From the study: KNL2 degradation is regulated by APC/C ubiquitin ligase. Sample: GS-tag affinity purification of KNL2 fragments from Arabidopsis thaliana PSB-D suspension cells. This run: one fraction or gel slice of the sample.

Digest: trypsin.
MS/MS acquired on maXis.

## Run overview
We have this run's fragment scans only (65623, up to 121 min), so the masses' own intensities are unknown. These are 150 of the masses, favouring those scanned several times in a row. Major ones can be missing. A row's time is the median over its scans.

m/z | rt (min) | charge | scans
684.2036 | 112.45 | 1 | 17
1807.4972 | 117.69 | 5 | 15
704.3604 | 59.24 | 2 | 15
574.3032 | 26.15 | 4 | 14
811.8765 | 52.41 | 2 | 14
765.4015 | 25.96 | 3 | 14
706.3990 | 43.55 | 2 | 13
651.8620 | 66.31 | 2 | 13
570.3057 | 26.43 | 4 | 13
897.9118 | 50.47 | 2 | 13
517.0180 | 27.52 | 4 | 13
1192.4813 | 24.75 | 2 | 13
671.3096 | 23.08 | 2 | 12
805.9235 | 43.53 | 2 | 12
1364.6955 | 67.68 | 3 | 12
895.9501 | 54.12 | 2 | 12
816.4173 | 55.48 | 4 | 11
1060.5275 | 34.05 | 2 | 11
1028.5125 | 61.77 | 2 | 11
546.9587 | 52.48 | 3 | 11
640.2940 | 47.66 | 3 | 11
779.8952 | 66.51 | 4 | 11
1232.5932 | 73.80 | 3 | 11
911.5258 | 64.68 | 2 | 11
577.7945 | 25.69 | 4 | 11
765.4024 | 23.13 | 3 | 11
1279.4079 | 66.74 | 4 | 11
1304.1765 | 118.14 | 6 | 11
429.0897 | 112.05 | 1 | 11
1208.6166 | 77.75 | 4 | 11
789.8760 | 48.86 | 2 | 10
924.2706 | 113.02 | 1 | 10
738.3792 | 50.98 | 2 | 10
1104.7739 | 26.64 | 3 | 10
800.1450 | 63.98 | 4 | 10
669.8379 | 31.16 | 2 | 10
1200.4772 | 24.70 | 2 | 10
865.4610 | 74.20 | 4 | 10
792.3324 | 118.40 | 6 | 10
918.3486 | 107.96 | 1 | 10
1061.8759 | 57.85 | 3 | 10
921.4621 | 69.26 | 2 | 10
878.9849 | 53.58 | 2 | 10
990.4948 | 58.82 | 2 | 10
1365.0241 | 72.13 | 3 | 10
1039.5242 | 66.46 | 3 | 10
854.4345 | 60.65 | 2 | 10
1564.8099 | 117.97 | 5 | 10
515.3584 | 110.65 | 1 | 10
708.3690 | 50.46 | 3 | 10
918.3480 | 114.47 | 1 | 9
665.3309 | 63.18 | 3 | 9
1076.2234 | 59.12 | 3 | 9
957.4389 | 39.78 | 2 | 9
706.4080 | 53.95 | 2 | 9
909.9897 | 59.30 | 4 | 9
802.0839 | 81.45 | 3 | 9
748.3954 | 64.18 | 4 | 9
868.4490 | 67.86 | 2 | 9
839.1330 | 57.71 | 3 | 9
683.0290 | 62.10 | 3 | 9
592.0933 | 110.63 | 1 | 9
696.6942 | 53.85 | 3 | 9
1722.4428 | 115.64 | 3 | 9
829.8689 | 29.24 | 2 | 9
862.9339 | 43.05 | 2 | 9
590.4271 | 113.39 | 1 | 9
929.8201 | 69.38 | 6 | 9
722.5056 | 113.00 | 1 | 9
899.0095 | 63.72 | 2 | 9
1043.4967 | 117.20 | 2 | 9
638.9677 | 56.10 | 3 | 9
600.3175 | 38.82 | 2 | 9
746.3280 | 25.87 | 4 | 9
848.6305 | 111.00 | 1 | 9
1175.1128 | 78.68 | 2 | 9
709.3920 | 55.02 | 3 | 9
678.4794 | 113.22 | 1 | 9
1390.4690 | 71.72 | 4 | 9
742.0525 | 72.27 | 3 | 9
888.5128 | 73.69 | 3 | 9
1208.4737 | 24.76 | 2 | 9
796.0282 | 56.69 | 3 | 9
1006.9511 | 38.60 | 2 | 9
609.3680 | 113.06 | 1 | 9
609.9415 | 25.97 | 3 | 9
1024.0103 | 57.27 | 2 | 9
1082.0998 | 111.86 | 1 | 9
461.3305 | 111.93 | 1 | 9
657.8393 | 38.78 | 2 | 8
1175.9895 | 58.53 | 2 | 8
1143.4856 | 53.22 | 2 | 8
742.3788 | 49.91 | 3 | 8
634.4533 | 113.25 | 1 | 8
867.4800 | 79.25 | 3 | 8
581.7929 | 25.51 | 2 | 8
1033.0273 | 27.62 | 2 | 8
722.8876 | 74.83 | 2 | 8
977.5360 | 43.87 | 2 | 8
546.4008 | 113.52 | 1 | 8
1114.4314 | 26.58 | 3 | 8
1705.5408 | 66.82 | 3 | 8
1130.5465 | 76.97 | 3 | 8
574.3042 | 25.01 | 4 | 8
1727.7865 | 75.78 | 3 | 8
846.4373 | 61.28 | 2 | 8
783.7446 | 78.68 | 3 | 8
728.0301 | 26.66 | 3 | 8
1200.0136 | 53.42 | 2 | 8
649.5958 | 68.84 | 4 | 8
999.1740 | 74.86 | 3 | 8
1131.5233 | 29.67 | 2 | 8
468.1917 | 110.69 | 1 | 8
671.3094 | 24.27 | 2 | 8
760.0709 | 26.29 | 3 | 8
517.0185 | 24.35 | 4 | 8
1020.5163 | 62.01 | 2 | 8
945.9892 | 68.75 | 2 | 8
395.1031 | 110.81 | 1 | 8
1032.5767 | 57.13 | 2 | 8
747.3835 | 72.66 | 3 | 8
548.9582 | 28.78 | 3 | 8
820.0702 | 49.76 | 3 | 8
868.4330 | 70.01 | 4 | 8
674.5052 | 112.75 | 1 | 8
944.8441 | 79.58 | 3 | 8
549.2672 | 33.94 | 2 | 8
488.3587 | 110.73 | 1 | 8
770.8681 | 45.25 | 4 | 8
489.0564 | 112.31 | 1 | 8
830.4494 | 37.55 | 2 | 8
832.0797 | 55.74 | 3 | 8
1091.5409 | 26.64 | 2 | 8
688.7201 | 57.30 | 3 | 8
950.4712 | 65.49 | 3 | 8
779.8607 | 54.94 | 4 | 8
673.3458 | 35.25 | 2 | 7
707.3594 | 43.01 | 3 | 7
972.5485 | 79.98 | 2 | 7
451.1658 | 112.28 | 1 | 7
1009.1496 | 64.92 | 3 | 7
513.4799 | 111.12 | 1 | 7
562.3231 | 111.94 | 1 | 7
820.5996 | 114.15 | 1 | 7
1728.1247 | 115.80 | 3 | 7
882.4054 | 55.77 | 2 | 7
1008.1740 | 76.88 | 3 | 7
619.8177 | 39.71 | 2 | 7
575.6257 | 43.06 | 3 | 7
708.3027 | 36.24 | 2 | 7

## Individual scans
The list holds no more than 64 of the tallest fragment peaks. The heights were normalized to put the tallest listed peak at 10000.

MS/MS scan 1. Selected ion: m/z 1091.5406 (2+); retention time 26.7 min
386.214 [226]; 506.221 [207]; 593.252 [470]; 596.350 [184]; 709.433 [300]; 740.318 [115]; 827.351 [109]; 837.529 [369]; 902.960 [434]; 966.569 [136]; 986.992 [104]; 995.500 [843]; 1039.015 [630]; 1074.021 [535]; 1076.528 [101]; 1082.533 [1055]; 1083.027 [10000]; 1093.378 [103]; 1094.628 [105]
Fragment annotation:
- y5, 506.221
- y6, 593.252
- y7, 740.318
- y8, 827.351
- b3, 386.214
- b5, 596.350
- b6, 709.433
- b7, 837.529
- b8, 966.569
- b9, 1094.628
- b16^2, 902.960
- b18^2, 995.500
- b19^2, 1039.015
- b18-NH3^2, 986.992
- parent-H2O^2, 1082.533
- parent-NH3^2, 1083.027
Candidate: QTRPILKEQSSSSFSQGQSS [secure, 99%]
Source protein: Keratin, type I cytoskeletal 16 (KRT16, P08779, Homo sapiens) (or a close relative), a common contaminant

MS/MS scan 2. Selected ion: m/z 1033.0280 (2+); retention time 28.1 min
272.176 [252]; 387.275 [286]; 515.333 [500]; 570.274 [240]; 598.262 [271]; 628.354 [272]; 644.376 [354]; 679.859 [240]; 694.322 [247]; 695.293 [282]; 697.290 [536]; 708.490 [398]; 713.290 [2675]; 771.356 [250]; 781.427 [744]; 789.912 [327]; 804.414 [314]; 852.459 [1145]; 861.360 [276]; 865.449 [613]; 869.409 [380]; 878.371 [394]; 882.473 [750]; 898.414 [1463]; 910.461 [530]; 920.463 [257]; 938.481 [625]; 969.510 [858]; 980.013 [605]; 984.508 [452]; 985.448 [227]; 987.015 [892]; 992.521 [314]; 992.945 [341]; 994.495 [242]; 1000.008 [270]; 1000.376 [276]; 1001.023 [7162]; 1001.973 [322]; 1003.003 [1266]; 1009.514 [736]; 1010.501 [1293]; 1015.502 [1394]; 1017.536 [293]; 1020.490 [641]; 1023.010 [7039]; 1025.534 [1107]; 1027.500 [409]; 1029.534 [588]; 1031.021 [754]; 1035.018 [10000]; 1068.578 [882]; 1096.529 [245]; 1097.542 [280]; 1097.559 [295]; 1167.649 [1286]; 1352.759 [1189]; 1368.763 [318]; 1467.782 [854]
Fragment annotation:
- y3, 387.275
- y4, 515.333
- y5, 644.376
- y6, 781.427
- y7, 882.473
- y8, 969.510
- y9, 1068.578
- y10, 1167.649
- y12, 1352.759
- y13, 1467.782
- y15^2, 852.459
- b5, 598.262
- b6, 713.290
- b8, 898.414
- b10, 1096.529
- y7-NH3, 865.449
- b6-H2O, 695.293
- parent-CH4SO^2, 1001.023
Candidate: VM[+15.9949]DVHDGKVVSTHEQVLR [secure, 99%]
Source protein: Keratin, type I cytoskeletal 14 (KRT14, P02533, Homo sapiens) (or a close relative), a common contaminant

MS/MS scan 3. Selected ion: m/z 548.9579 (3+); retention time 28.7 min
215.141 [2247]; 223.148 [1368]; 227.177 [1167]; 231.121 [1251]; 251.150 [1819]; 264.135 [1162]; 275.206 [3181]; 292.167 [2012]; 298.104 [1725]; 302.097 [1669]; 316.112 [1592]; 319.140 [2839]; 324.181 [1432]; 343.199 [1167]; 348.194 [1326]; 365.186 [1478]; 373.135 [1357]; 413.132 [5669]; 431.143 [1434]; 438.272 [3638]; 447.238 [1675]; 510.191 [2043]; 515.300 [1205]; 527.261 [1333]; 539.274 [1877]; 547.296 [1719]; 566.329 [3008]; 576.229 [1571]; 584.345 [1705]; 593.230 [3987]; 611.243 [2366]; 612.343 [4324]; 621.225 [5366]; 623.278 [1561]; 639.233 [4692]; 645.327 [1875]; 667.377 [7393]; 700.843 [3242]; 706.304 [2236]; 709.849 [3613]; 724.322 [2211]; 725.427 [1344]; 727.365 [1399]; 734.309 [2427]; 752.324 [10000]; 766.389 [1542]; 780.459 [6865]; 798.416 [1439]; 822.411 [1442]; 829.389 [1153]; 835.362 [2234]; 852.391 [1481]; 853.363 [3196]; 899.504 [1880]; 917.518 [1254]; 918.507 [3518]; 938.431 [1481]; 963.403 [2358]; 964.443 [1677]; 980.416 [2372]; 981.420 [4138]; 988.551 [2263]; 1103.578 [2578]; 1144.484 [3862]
Fragment annotation:
- y2, 275.206
- y3, 438.272
- y4, 566.329
- y5, 667.377
- y6, 780.459
- y7, 917.518
- y8, 988.551
- y9, 1103.578
- y11^2, 645.327
- y12^2, 709.849
- y13^2, 766.389
- b2, 227.177
- y7-H2O, 899.504
- y12-H2O^2, 700.843
- internal EGE-H2O, 298.104
- internal GED, 302.097
- internal EGE, 316.112
- internal LTQ, 343.199
- internal GEDA, 373.135
- internal EGED, 431.143
Candidate: LLEGEDAHLTQYKK [secure, 99%]
Source protein: Keratin, type I cytoskeletal 17 (KRT17, Q04695, Homo sapiens) (or a close relative), a common contaminant

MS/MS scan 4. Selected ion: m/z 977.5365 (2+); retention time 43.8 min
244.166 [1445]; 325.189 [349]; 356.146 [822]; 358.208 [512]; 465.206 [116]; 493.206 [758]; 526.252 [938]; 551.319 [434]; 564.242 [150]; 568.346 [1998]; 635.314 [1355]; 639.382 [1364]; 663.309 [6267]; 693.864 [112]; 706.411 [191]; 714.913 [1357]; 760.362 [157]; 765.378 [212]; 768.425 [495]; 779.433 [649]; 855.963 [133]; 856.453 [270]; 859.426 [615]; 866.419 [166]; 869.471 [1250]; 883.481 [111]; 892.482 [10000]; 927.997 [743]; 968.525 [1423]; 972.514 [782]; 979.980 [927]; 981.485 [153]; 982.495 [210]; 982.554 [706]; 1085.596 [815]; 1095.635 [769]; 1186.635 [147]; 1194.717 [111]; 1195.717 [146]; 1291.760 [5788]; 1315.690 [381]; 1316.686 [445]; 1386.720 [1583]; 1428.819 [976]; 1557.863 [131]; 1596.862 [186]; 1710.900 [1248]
Fragment annotation:
- y2, 244.166
- y3, 358.208
- y5, 568.346
- y6, 639.382
- y7, 768.425
- y8, 869.471
- y9, 982.554
- y10, 1095.635
- y11, 1194.717
- y12, 1291.760
- y13, 1428.819
- y13^2, 714.913
- y14, 1557.863
- y14^2, 779.433
- y16^2, 892.482
- y17^2, 927.997
- b5, 526.252
- b6, 663.309
- b7, 760.362
- b8, 859.426
- b9, 972.514
- b10, 1085.596
- b11, 1186.635
- b12, 1315.690
- b13, 1386.720
- b13^2, 693.864
- b15, 1596.862
- b16, 1710.900
- b16^2, 855.963
- y5-NH3, 551.319
- y16-H2O^2, 883.481
- a6, 635.314
- parent-H2O^2, 968.525
- internal PLN, 325.189
- internal PEE, 356.146
- internal PEEH, 493.206
- y11+i, 1195.717
- b12+i, 1316.686
Candidate: VAPEEHPVLLTEAPLNPK [secure, 99%]
Source protein: Actin-12 (ACT12, P53497) (or a close relative)

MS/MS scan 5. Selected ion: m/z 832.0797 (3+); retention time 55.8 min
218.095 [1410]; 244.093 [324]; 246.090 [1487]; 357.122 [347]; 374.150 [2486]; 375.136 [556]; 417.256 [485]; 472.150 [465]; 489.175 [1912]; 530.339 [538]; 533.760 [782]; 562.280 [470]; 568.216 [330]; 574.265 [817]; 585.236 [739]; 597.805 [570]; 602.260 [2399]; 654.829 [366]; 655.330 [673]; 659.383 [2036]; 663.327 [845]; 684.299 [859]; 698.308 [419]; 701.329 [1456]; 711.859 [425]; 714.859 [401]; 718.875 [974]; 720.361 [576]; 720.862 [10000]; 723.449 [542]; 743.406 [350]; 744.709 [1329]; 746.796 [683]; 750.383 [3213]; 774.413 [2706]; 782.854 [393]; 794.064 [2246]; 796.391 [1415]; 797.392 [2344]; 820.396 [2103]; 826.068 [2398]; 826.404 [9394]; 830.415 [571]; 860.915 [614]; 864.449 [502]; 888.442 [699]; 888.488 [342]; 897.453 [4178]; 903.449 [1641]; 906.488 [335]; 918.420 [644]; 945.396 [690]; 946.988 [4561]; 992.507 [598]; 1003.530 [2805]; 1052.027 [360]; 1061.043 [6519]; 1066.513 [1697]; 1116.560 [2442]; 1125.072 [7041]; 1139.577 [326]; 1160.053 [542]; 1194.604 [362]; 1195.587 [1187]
Fragment annotation:
- y3, 417.256
- y4, 530.339
- y5, 659.383
- y6, 774.413
- y7, 903.449
- y8, 1066.513
- y8^2, 533.760
- y9, 1194.604
- y9^2, 597.805
- y10^2, 654.829
- y11^2, 718.875
- y14^2, 897.453
- y15^2, 946.988
- y16^2, 1003.530
- y17^2, 1061.043
- y18^2, 1125.072
- y18^3, 750.383
- y19^3, 794.064
- b2, 246.090
- b3, 374.150
- b4, 489.175
- b5, 602.260
- b6, 701.329
- b8, 945.396
- b12^2, 714.859
- b13^2, 796.391
- b14^2, 860.915
- b15^2, 918.420
- y14-H2O^2, 888.442
- y18-NH3^2, 1116.560
- b3-NH3, 357.122
- b4-NH3, 472.150
- b5-NH3, 585.236
- b6-NH3, 684.299
- a2, 218.095
- a5, 574.265
- parent-H2O^3, 826.068
- parent-NH3^3, 826.404
- internal QD, 244.093
- internal MQD, 375.136
Candidate: NMQDLVEDLKNKYEDEINKR [secure, 99%]
Source protein: Keratin, type II cytoskeletal 6B (KRT6B, P04259, Homo sapiens) (or a close relative), a common contaminant

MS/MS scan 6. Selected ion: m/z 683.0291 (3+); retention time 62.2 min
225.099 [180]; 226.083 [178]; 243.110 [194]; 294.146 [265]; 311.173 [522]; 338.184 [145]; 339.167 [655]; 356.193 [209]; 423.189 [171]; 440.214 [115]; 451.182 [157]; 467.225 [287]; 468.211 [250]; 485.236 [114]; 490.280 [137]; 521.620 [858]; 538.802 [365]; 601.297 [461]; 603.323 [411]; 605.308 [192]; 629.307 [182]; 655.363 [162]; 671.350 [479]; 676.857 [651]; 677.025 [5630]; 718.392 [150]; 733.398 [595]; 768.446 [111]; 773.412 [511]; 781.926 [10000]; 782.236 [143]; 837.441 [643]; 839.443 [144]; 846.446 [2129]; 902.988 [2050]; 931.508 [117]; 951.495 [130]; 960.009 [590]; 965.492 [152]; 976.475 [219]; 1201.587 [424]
Fragment annotation:
- y8^2, 538.802
- y9^2, 603.323
- y10^2, 676.857
- y11^2, 733.398
- y12^2, 781.926
- y13^2, 846.446
- y14^2, 902.988
- y15^2, 960.009
- b2, 243.110
- b3, 356.193
- b4, 485.236
- y5-NH3, 655.363
- y6-NH3, 768.446
- y7-NH3, 931.508
- y12-NH3^2, 773.412
- y13-H2O^2, 837.441
- y15-NH3^2, 951.495
- b2-H2O, 225.099
- b2-NH3, 226.083
- b3-H2O, 338.184
- b3-NH3, 339.167
- b4-H2O, 467.225
- b4-NH3, 468.211
- parent-H2O^3, 677.025
Candidate: QNLEPLFEQYINNLRR [secure, 99%]
Source protein: Keratin, type II cytoskeletal 6A (KRT6A, P02538, Homo sapiens) (or a close relative), a common contaminant

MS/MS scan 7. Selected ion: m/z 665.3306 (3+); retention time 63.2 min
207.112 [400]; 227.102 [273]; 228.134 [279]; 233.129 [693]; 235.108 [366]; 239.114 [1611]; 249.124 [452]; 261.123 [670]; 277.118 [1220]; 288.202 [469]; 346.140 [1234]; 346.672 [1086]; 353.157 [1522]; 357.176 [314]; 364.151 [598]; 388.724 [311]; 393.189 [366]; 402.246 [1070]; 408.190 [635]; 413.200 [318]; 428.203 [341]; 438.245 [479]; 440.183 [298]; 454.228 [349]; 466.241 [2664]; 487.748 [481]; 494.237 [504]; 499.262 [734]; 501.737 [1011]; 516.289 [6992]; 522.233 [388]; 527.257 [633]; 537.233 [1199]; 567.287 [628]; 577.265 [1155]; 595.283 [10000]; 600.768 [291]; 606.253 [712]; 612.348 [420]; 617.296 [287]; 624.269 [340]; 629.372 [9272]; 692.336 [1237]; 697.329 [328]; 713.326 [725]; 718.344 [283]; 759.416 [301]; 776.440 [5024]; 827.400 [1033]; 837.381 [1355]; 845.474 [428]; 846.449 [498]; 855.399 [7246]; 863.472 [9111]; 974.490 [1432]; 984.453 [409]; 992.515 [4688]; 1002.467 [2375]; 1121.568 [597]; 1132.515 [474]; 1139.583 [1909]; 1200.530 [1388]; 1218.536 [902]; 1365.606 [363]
Fragment annotation:
- y2, 288.202
- y3, 402.246
- y4, 516.289
- y5, 629.372
- y6, 776.440
- y6^2, 388.724
- y7, 863.472
- y8, 992.515
- y9, 1139.583
- b2, 239.114
- b3, 353.157
- b4, 466.241
- b5, 595.283
- b6, 692.336
- b6^2, 346.672
- b7, 855.399
- b7^2, 428.203
- b8, 1002.467
- b8^2, 501.737
- b10, 1218.536
- b11, 1365.606
- y4-NH3, 499.262
- y5-NH3, 612.348
- y6-NH3, 759.416
- y7-NH3, 846.449
- y9-H2O, 1121.568
- b7-H2O, 837.381
- b8-H2O, 984.453
- b10-H2O, 1200.530
- b10-H2O^2, 600.768
- a4, 438.245
- a5, 567.287
- a7, 827.400
- internal SF-CO, 207.112
- internal EP, 227.102
- internal NL, 228.134
- internal PY-CO, 233.129
- internal SF, 235.108
- internal FE-CO, 249.124
- internal PY, 261.123
- internal FE, 277.118
- internal FES-H2O, 346.140
- internal NLE, 357.176
- internal FES, 364.151
- internal PYF, 408.190
- internal YFE, 440.183
- internal NLEP, 454.228
- internal HNLE, 494.237
- internal EPYF, 537.233
- internal PYFES, 624.269
Candidate: THNLEPYFESFINNLR [secure, 99%]
Source protein: Keratin, type II cytoskeletal 1 (KRT1, P04264, Homo sapiens) (or a close relative), a common contaminant

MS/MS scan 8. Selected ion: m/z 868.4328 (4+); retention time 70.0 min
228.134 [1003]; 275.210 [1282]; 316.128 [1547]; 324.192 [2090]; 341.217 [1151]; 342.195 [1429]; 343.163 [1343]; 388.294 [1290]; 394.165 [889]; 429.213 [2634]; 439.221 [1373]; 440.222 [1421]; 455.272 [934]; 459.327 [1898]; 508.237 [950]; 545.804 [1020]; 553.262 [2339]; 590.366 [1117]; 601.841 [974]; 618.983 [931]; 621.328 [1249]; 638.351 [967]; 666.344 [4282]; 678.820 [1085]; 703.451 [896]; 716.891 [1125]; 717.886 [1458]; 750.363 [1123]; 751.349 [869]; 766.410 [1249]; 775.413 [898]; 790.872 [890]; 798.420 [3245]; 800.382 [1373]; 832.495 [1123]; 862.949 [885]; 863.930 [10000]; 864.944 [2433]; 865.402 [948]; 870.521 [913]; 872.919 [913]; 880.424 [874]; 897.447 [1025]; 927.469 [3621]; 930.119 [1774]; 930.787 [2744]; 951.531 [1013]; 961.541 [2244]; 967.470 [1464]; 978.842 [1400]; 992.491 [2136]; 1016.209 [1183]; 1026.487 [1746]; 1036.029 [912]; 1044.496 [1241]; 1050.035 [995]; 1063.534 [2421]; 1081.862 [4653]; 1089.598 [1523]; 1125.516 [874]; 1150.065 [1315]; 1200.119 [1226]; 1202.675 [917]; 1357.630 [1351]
Fragment annotation:
- y2, 275.210
- y3, 388.294
- y4, 459.327
- y5, 590.366
- y6, 703.451
- y7, 832.495
- y8, 961.541
- y9, 1089.598
- y10, 1202.675
- y10^2, 601.841
- y12^2, 716.891
- y13^2, 798.420
- y15^3, 618.983
- y16^2, 992.491
- y19^2, 1150.065
- y23^3, 930.119
- y27^3, 1081.862
- b2, 228.134
- b3, 341.217
- b9, 1044.496
- b3-NH3, 324.192
- b4-NH3, 439.221
- b5-NH3, 553.262
- b6-NH3, 666.344
- b7-H2O, 766.410
- b8-H2O, 897.447
- b9-H2O, 1026.487
- b12-NH3, 1357.630
- b12-H2O^2, 678.820
- b14-NH3^2, 800.382
- b15-H2O^2, 865.402
- parent-H2O^4, 863.930
- internal LDN, 343.163
Candidate: QVLDNLTMEKSDLEMQYETLQEELMALKK [secure, 99%]
Source protein: Keratin, type I cytoskeletal 9 (KRT9, P35527, Homo sapiens) (or a close relative), a common contaminant

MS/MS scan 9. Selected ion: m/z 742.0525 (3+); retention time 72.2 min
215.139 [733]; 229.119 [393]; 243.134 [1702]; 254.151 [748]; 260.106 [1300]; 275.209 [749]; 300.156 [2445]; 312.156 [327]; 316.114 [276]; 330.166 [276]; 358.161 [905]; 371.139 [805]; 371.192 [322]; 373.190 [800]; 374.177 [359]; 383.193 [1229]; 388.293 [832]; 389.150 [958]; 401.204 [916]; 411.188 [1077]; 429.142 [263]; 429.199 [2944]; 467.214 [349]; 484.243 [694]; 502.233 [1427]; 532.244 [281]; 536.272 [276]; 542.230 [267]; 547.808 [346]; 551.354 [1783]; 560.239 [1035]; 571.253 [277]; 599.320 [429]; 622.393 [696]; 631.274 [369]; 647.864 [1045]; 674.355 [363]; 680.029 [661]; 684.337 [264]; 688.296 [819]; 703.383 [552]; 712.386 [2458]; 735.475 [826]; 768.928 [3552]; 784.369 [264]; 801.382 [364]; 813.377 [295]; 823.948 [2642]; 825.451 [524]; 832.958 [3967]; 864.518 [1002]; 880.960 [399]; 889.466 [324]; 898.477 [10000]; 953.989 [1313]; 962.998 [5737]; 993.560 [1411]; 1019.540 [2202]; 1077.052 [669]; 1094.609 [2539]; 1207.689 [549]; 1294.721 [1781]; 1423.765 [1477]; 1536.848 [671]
Fragment annotation:
- y2, 275.209
- y3, 388.293
- y4, 551.354
- y5, 622.393
- y6, 735.475
- y7, 864.518
- y8, 993.560
- y9, 1094.609
- y9^2, 547.808
- y10, 1207.689
- y11, 1294.721
- y11^2, 647.864
- y12, 1423.765
- y12^2, 712.386
- y13, 1536.848
- y13^2, 768.928
- y14^2, 832.958
- y15^2, 898.477
- y16^2, 962.998
- y17^2, 1019.540
- y17^3, 680.029
- y18^2, 1077.052
- b3, 300.156
- b4, 429.199
- b5, 560.239
- b6, 688.296
- b7, 801.382
- y12-H2O^2, 703.383
- y14-H2O^2, 823.948
- y15-H2O^2, 889.466
- y16-H2O^2, 953.989
- b4-H2O, 411.188
- b5-H2O, 542.230
- a4, 401.204
- a5, 532.244
- internal LT, 215.139
- internal DL, 229.119
- internal LE, 243.134
- internal MQ, 260.106
- internal IES-H2O, 312.156
- internal IES, 330.166
- internal DLE, 358.161
- internal EMQ-H2O, 371.139
- internal QIE, 371.192
- internal MQI, 373.190
- internal LEM, 374.177
- internal EMQ, 389.150
- internal LEMQ, 502.233
Candidate: ADLEMQIESLTEELAYLKK [secure, 99%]
Source protein: Keratin, type I cytoskeletal 10 (KRT10, P13645, Homo sapiens) (or a close relative), a common contaminant

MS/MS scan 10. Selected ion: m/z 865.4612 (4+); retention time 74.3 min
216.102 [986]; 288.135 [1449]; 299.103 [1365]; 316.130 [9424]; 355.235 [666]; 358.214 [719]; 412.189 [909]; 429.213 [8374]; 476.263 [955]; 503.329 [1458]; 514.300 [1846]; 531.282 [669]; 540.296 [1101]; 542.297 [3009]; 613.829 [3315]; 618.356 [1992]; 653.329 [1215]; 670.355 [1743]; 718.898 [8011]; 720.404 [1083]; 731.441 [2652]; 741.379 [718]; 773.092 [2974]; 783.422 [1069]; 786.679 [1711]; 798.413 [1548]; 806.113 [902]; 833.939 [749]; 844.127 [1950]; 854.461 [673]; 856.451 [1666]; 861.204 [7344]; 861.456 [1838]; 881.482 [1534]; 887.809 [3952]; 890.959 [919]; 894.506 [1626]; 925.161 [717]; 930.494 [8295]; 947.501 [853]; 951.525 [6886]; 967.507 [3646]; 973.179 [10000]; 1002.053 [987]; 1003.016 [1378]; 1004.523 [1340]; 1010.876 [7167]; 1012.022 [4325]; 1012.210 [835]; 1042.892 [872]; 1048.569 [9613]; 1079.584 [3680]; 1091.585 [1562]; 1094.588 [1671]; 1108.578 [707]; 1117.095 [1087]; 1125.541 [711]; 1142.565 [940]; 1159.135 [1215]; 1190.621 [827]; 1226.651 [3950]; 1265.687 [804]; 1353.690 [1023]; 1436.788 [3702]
Fragment annotation:
- y4, 503.329
- y5, 618.356
- y6, 731.441
- y7, 894.506
- y8, 951.525
- y8^2, 476.263
- y9, 1079.584
- y9^2, 540.296
- y10, 1226.651
- y10^2, 613.829
- y12, 1436.788
- y12^2, 718.898
- y13^2, 783.422
- y17^2, 1002.053
- y18^3, 720.404
- y20^2, 1159.135
- y20^3, 773.092
- y21^3, 806.113
- y22^2, 1265.687
- y22^3, 844.127
- y23^3, 887.809
- y24^3, 930.494
- y25^3, 973.179
- y26^3, 1010.876
- y27^3, 1048.569
- y27^4, 786.679
- y28^3, 1091.585
- b2, 316.130
- b3, 429.213
- b4, 542.297
- b5, 670.355
- b6, 798.413
- b9, 1142.565
- b14^2, 833.939
- b15^2, 890.959
- b16^2, 947.501
- b17^2, 1012.022
- b19^2, 1117.095
- b20^2, 1190.621
- b5-NH3, 653.329
- b9-NH3, 1125.541
- b17-H2O^2, 1003.016
- b19-NH3^2, 1108.578
- a2, 288.135
- a4, 514.300
- parent-NH3^4, 861.204
- internal LLQ, 355.235
- internal PIF, 358.214
- parent-NH3^4+i, 861.456
Candidate: WELLQQMNVGTRPINLEPIFQGYIDSLKR [secure, 99%]
Source protein: Keratin, type II cytoskeletal 2 epidermal (KRT2, P35908, Homo sapiens) (or a close relative), a common contaminant

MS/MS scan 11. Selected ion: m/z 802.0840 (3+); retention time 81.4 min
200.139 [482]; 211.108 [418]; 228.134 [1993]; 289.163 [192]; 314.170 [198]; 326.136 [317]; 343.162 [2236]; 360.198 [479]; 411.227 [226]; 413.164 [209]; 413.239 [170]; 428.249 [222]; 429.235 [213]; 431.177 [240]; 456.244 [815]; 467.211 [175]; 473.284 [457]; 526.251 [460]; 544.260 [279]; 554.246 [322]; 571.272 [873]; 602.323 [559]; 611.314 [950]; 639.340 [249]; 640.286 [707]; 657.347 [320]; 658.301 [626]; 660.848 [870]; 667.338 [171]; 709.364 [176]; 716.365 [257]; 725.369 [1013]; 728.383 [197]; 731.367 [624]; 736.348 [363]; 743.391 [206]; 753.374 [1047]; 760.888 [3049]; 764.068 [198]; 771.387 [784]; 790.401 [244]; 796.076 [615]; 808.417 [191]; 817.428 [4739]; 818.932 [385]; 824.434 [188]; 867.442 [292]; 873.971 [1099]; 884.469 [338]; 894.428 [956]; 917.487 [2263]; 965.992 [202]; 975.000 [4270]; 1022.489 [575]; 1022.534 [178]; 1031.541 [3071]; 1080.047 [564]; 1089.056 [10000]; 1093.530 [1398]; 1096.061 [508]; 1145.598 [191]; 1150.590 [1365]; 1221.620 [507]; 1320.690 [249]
Fragment annotation:
- y2, 289.163
- y3, 360.198
- y4, 473.284
- y5, 602.323
- y6, 731.367
- y7, 894.428
- y8, 1022.489
- y9, 1093.530
- y10, 1221.620
- y10^2, 611.314
- y11, 1320.690
- y11^2, 660.848
- y12^2, 725.369
- y13^2, 760.888
- y14^2, 817.428
- y15^2, 873.971
- y16^2, 917.487
- y17^2, 975.000
- y18^2, 1031.541
- y19^2, 1089.056
- y20^2, 1145.598
- y20^3, 764.068
- b2, 228.134
- b3, 343.162
- b4, 456.244
- b5, 571.272
- b6, 658.301
- b7, 771.387
- b8, 884.469
- y12-H2O^2, 716.365
- y14-H2O^2, 808.417
- y17-H2O^2, 965.992
- y18-H2O^2, 1022.534
- y19-H2O^2, 1080.047
- b2-NH3, 211.108
- b3-NH3, 326.136
- b5-NH3, 554.246
- b7-H2O, 753.374
- b8-NH3, 867.442
- a2, 200.139
- a4, 428.249
- a7, 743.391
- parent-H2O^3, 796.076
- internal IAE, 314.170
- internal IAEV, 413.239
- internal LDSI, 429.235
- internal DLDS, 431.177
Candidate: NLDLDSIIAEVKAQYEEIANR [secure, 99%]
Source protein: Keratin, type II cytoskeletal 5 (KRT5, P13647, Homo sapiens) (or a close relative), a common contaminant

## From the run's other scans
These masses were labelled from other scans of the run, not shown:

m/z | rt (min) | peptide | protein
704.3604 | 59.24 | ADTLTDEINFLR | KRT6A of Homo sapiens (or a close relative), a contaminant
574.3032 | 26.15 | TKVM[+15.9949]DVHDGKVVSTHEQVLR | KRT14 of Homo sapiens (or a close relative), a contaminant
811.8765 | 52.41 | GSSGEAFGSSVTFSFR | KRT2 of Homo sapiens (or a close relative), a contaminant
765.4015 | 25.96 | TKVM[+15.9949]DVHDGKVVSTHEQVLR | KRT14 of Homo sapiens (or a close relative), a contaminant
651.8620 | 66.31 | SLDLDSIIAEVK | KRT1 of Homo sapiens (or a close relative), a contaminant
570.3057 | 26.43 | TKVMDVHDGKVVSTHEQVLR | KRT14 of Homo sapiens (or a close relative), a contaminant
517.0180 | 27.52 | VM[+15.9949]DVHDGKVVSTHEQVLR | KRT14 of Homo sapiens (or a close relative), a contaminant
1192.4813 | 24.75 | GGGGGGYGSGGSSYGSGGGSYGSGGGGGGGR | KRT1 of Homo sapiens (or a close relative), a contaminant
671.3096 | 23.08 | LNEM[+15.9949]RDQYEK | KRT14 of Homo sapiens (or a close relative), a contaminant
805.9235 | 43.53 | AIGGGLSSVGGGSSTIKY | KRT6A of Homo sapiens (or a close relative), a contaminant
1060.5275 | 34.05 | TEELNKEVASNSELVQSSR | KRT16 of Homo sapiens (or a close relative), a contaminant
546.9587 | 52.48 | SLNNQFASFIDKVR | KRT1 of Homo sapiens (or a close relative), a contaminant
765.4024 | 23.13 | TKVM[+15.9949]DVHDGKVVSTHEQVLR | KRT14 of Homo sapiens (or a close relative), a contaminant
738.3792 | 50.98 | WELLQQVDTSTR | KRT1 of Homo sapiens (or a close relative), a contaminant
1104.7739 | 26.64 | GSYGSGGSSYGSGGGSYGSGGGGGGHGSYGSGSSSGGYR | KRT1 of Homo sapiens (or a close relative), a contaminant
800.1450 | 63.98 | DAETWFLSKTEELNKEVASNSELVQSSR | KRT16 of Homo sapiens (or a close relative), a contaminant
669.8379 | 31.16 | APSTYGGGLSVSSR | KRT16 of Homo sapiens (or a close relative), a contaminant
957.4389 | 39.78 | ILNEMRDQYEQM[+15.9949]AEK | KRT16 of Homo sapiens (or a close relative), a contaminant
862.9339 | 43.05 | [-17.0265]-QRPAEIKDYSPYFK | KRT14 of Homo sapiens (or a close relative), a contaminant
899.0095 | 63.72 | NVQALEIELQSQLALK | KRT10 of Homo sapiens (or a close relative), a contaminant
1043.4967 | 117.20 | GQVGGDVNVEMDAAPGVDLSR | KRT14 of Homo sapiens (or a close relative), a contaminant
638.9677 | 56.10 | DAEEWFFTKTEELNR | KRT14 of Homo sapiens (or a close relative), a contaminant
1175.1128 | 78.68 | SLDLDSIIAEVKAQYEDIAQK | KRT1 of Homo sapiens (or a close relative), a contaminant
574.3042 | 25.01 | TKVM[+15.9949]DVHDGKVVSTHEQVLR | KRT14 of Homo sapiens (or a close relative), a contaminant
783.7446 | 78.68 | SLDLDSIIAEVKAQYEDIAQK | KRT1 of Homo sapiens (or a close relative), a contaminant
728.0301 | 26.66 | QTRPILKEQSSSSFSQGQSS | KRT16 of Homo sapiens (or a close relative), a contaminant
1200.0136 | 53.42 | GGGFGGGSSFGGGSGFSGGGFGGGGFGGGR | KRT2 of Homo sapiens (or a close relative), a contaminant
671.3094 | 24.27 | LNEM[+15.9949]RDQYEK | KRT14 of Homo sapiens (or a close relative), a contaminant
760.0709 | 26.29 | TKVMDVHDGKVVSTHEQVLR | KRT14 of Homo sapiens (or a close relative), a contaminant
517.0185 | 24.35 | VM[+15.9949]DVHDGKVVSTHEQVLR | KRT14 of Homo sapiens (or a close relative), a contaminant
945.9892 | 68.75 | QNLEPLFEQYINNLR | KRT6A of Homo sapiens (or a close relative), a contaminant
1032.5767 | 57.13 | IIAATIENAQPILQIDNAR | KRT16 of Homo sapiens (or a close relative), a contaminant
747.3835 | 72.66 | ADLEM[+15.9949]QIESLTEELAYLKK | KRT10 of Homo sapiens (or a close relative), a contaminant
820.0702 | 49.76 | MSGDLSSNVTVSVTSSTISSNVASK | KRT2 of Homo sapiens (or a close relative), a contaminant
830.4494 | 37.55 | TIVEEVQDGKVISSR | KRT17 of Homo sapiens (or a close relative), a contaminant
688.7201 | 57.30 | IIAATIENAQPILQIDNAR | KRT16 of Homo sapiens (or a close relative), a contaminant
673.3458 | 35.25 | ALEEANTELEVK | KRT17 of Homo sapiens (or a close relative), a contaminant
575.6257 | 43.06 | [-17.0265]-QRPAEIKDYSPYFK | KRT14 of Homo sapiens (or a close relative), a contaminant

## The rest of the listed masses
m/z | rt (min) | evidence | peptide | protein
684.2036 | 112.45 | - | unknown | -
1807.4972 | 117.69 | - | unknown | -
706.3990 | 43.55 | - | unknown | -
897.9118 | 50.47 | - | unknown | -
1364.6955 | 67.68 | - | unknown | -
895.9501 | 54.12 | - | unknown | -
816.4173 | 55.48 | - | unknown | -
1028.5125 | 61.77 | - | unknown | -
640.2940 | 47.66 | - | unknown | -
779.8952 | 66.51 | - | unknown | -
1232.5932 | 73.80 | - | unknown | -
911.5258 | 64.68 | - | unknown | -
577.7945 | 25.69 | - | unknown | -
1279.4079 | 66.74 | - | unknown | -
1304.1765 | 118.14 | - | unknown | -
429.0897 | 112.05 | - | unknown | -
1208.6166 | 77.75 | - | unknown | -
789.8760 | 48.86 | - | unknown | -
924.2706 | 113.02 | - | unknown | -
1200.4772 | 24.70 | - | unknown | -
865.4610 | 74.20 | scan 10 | WELLQQMNVGTRPINLEPIFQGYIDSLKR | KRT2 of Homo sapiens (or a close relative), a contaminant
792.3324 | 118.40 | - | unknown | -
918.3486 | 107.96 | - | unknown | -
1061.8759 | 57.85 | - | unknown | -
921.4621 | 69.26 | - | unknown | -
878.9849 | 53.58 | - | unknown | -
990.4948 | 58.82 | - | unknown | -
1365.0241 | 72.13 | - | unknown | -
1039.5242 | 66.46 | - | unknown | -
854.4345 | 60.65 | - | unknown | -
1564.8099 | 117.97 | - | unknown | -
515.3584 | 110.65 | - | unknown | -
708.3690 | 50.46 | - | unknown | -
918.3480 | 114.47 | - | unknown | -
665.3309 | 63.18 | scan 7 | THNLEPYFESFINNLR | KRT1 of Homo sapiens (or a close relative), a contaminant
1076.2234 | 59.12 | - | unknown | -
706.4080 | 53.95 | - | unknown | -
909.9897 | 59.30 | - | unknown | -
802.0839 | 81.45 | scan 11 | NLDLDSIIAEVKAQYEEIANR | KRT5 of Homo sapiens (or a close relative), a contaminant
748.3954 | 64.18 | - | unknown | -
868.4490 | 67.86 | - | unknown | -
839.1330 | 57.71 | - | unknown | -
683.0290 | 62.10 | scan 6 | QNLEPLFEQYINNLRR | KRT6A of Homo sapiens (or a close relative), a contaminant
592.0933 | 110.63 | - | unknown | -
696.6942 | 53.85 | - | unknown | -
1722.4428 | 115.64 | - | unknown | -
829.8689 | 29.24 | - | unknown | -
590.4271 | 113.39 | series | probably a PEG-type polymer or detergent, one of a series with steps of C2H4O | -
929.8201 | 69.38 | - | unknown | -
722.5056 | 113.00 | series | probably a PEG-type polymer or detergent, one of a series with steps of C2H4O | -
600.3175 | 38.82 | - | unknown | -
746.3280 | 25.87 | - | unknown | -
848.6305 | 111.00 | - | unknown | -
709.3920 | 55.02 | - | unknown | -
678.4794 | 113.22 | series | probably a PEG-type polymer or detergent, one of a series with steps of C2H4O | -
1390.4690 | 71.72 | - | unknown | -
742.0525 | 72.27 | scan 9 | ADLEMQIESLTEELAYLKK | KRT10 of Homo sapiens (or a close relative), a contaminant
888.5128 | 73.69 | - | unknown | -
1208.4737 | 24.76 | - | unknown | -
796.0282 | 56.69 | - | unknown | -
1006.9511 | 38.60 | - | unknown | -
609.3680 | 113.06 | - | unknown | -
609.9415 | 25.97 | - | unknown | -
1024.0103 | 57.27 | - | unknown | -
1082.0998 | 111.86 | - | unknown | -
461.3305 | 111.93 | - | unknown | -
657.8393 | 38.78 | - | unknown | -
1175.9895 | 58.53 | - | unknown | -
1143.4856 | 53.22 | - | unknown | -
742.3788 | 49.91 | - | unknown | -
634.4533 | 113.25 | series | probably a PEG-type polymer or detergent, one of a series with steps of C2H4O | -
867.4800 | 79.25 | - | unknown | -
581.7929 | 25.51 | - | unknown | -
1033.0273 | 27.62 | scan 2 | VM[+15.9949]DVHDGKVVSTHEQVLR | KRT14 of Homo sapiens (or a close relative), a contaminant
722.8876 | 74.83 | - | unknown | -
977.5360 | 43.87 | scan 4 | VAPEEHPVLLTEAPLNPK | ACT12 (or a close relative)
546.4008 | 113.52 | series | probably a PEG-type polymer or detergent, one of a series with steps of C2H4O | -
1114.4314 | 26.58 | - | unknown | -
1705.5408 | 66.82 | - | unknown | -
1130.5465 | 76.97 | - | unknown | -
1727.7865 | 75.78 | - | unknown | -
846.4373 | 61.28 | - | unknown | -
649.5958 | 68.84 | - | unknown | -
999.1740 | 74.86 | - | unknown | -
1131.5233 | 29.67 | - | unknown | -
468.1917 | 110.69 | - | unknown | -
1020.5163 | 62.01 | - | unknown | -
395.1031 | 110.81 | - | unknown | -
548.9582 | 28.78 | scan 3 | LLEGEDAHLTQYKK | KRT17 of Homo sapiens (or a close relative), a contaminant
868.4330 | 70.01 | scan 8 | QVLDNLTMEKSDLEMQYETLQEELMALKK | KRT9 of Homo sapiens (or a close relative), a contaminant
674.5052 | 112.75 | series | probably a PEG-type polymer or detergent, one of a series with steps of C2H4O | -
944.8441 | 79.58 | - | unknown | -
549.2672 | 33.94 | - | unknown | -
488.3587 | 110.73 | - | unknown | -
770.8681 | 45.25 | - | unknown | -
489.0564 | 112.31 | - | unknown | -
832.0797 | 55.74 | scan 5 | NMQDLVEDLKNKYEDEINKR | KRT6B of Homo sapiens (or a close relative), a contaminant
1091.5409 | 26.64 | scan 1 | QTRPILKEQSSSSFSQGQSS | KRT16 of Homo sapiens (or a close relative), a contaminant
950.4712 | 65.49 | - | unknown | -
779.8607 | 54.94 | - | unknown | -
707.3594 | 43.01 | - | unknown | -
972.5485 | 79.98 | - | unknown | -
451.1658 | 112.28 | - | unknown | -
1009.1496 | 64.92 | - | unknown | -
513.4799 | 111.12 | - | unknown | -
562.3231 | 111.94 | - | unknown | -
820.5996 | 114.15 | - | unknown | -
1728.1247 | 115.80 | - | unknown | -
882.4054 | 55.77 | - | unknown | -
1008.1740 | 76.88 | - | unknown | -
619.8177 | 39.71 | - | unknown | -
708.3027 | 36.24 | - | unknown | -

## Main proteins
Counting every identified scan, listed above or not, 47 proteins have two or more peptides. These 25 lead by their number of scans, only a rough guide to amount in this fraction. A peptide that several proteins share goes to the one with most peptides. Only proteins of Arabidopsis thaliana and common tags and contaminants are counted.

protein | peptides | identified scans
Keratin, type I cytoskeletal 14 (KRT14, P02533, Homo sapiens), a common contaminant | 71 | 547
Keratin, type II cytoskeletal 1 (KRT1, P04264, Homo sapiens), a common contaminant | 74 | 391
Keratin, type I cytoskeletal 10 (KRT10, P13645, Homo sapiens), a common contaminant | 72 | 380
Keratin, type II cytoskeletal 6A (KRT6A, P02538, Homo sapiens), a common contaminant | 70 | 341
Keratin, type I cytoskeletal 16 (KRT16, P08779, Homo sapiens), a common contaminant | 45 | 297
Keratin, type II cytoskeletal 2 epidermal (KRT2, P35908, Homo sapiens), a common contaminant | 36 | 193
Desmoglein-1 (DSG1, Q02413, Homo sapiens), a common contaminant | 41 | 150
Keratin, type I cytoskeletal 17 (KRT17, Q04695, Homo sapiens), a common contaminant | 33 | 135
Keratin, type II cytoskeletal 5 (KRT5, P13647, Homo sapiens), a common contaminant | 30 | 121
Keratin, type II cytoskeletal 6B (KRT6B, P04259, Homo sapiens), a common contaminant | 19 | 87
Actin-12 (ACT12, P53497) (or a close relative) | 20 | 71
Keratin, type I cytoskeletal 9 (KRT9, P35527, Homo sapiens), a common contaminant | 15 | 46
Trypsin (P00761, Sus scrofa), a common contaminant | 8 | 45
Tubulin alpha-5 chain (TUBA5, B9DHQ0) (or a close relative) | 13 | 31
Filaggrin-2 (FLG2, Q5D862, Homo sapiens), a common contaminant | 7 | 28
Tubulin beta-4 chain (TUBB4, P24636) (or a close relative) | 10 | 24
Albumin (ALB, P02768, Homo sapiens), a common contaminant | 9 | 24
Histone H4 (At1g07660, P59259) | 8 | 22
Heat shock 70 kDa protein 1 (HSP70-1, P22953) (or a close relative) | 5 | 19
Hemoglobin subunit alpha (HBA, P01966, Bos taurus), a common contaminant | 3 | 17
Hornerin (HRNR, Q86YZ3, Homo sapiens), a common contaminant | 5 | 15
ADP-ribosylation factor 1 (ARF1, P36397) (or a close relative) | 5 | 14
Eukaryotic initiation factor 4A-1 (EIF4A1, P41376) (or a close relative) | 3 | 13
Actin-11 (ACT11, P53496) (or a close relative) | 2 | 11
Calmodulin-6 (CAM6, Q03509) | 2 | 11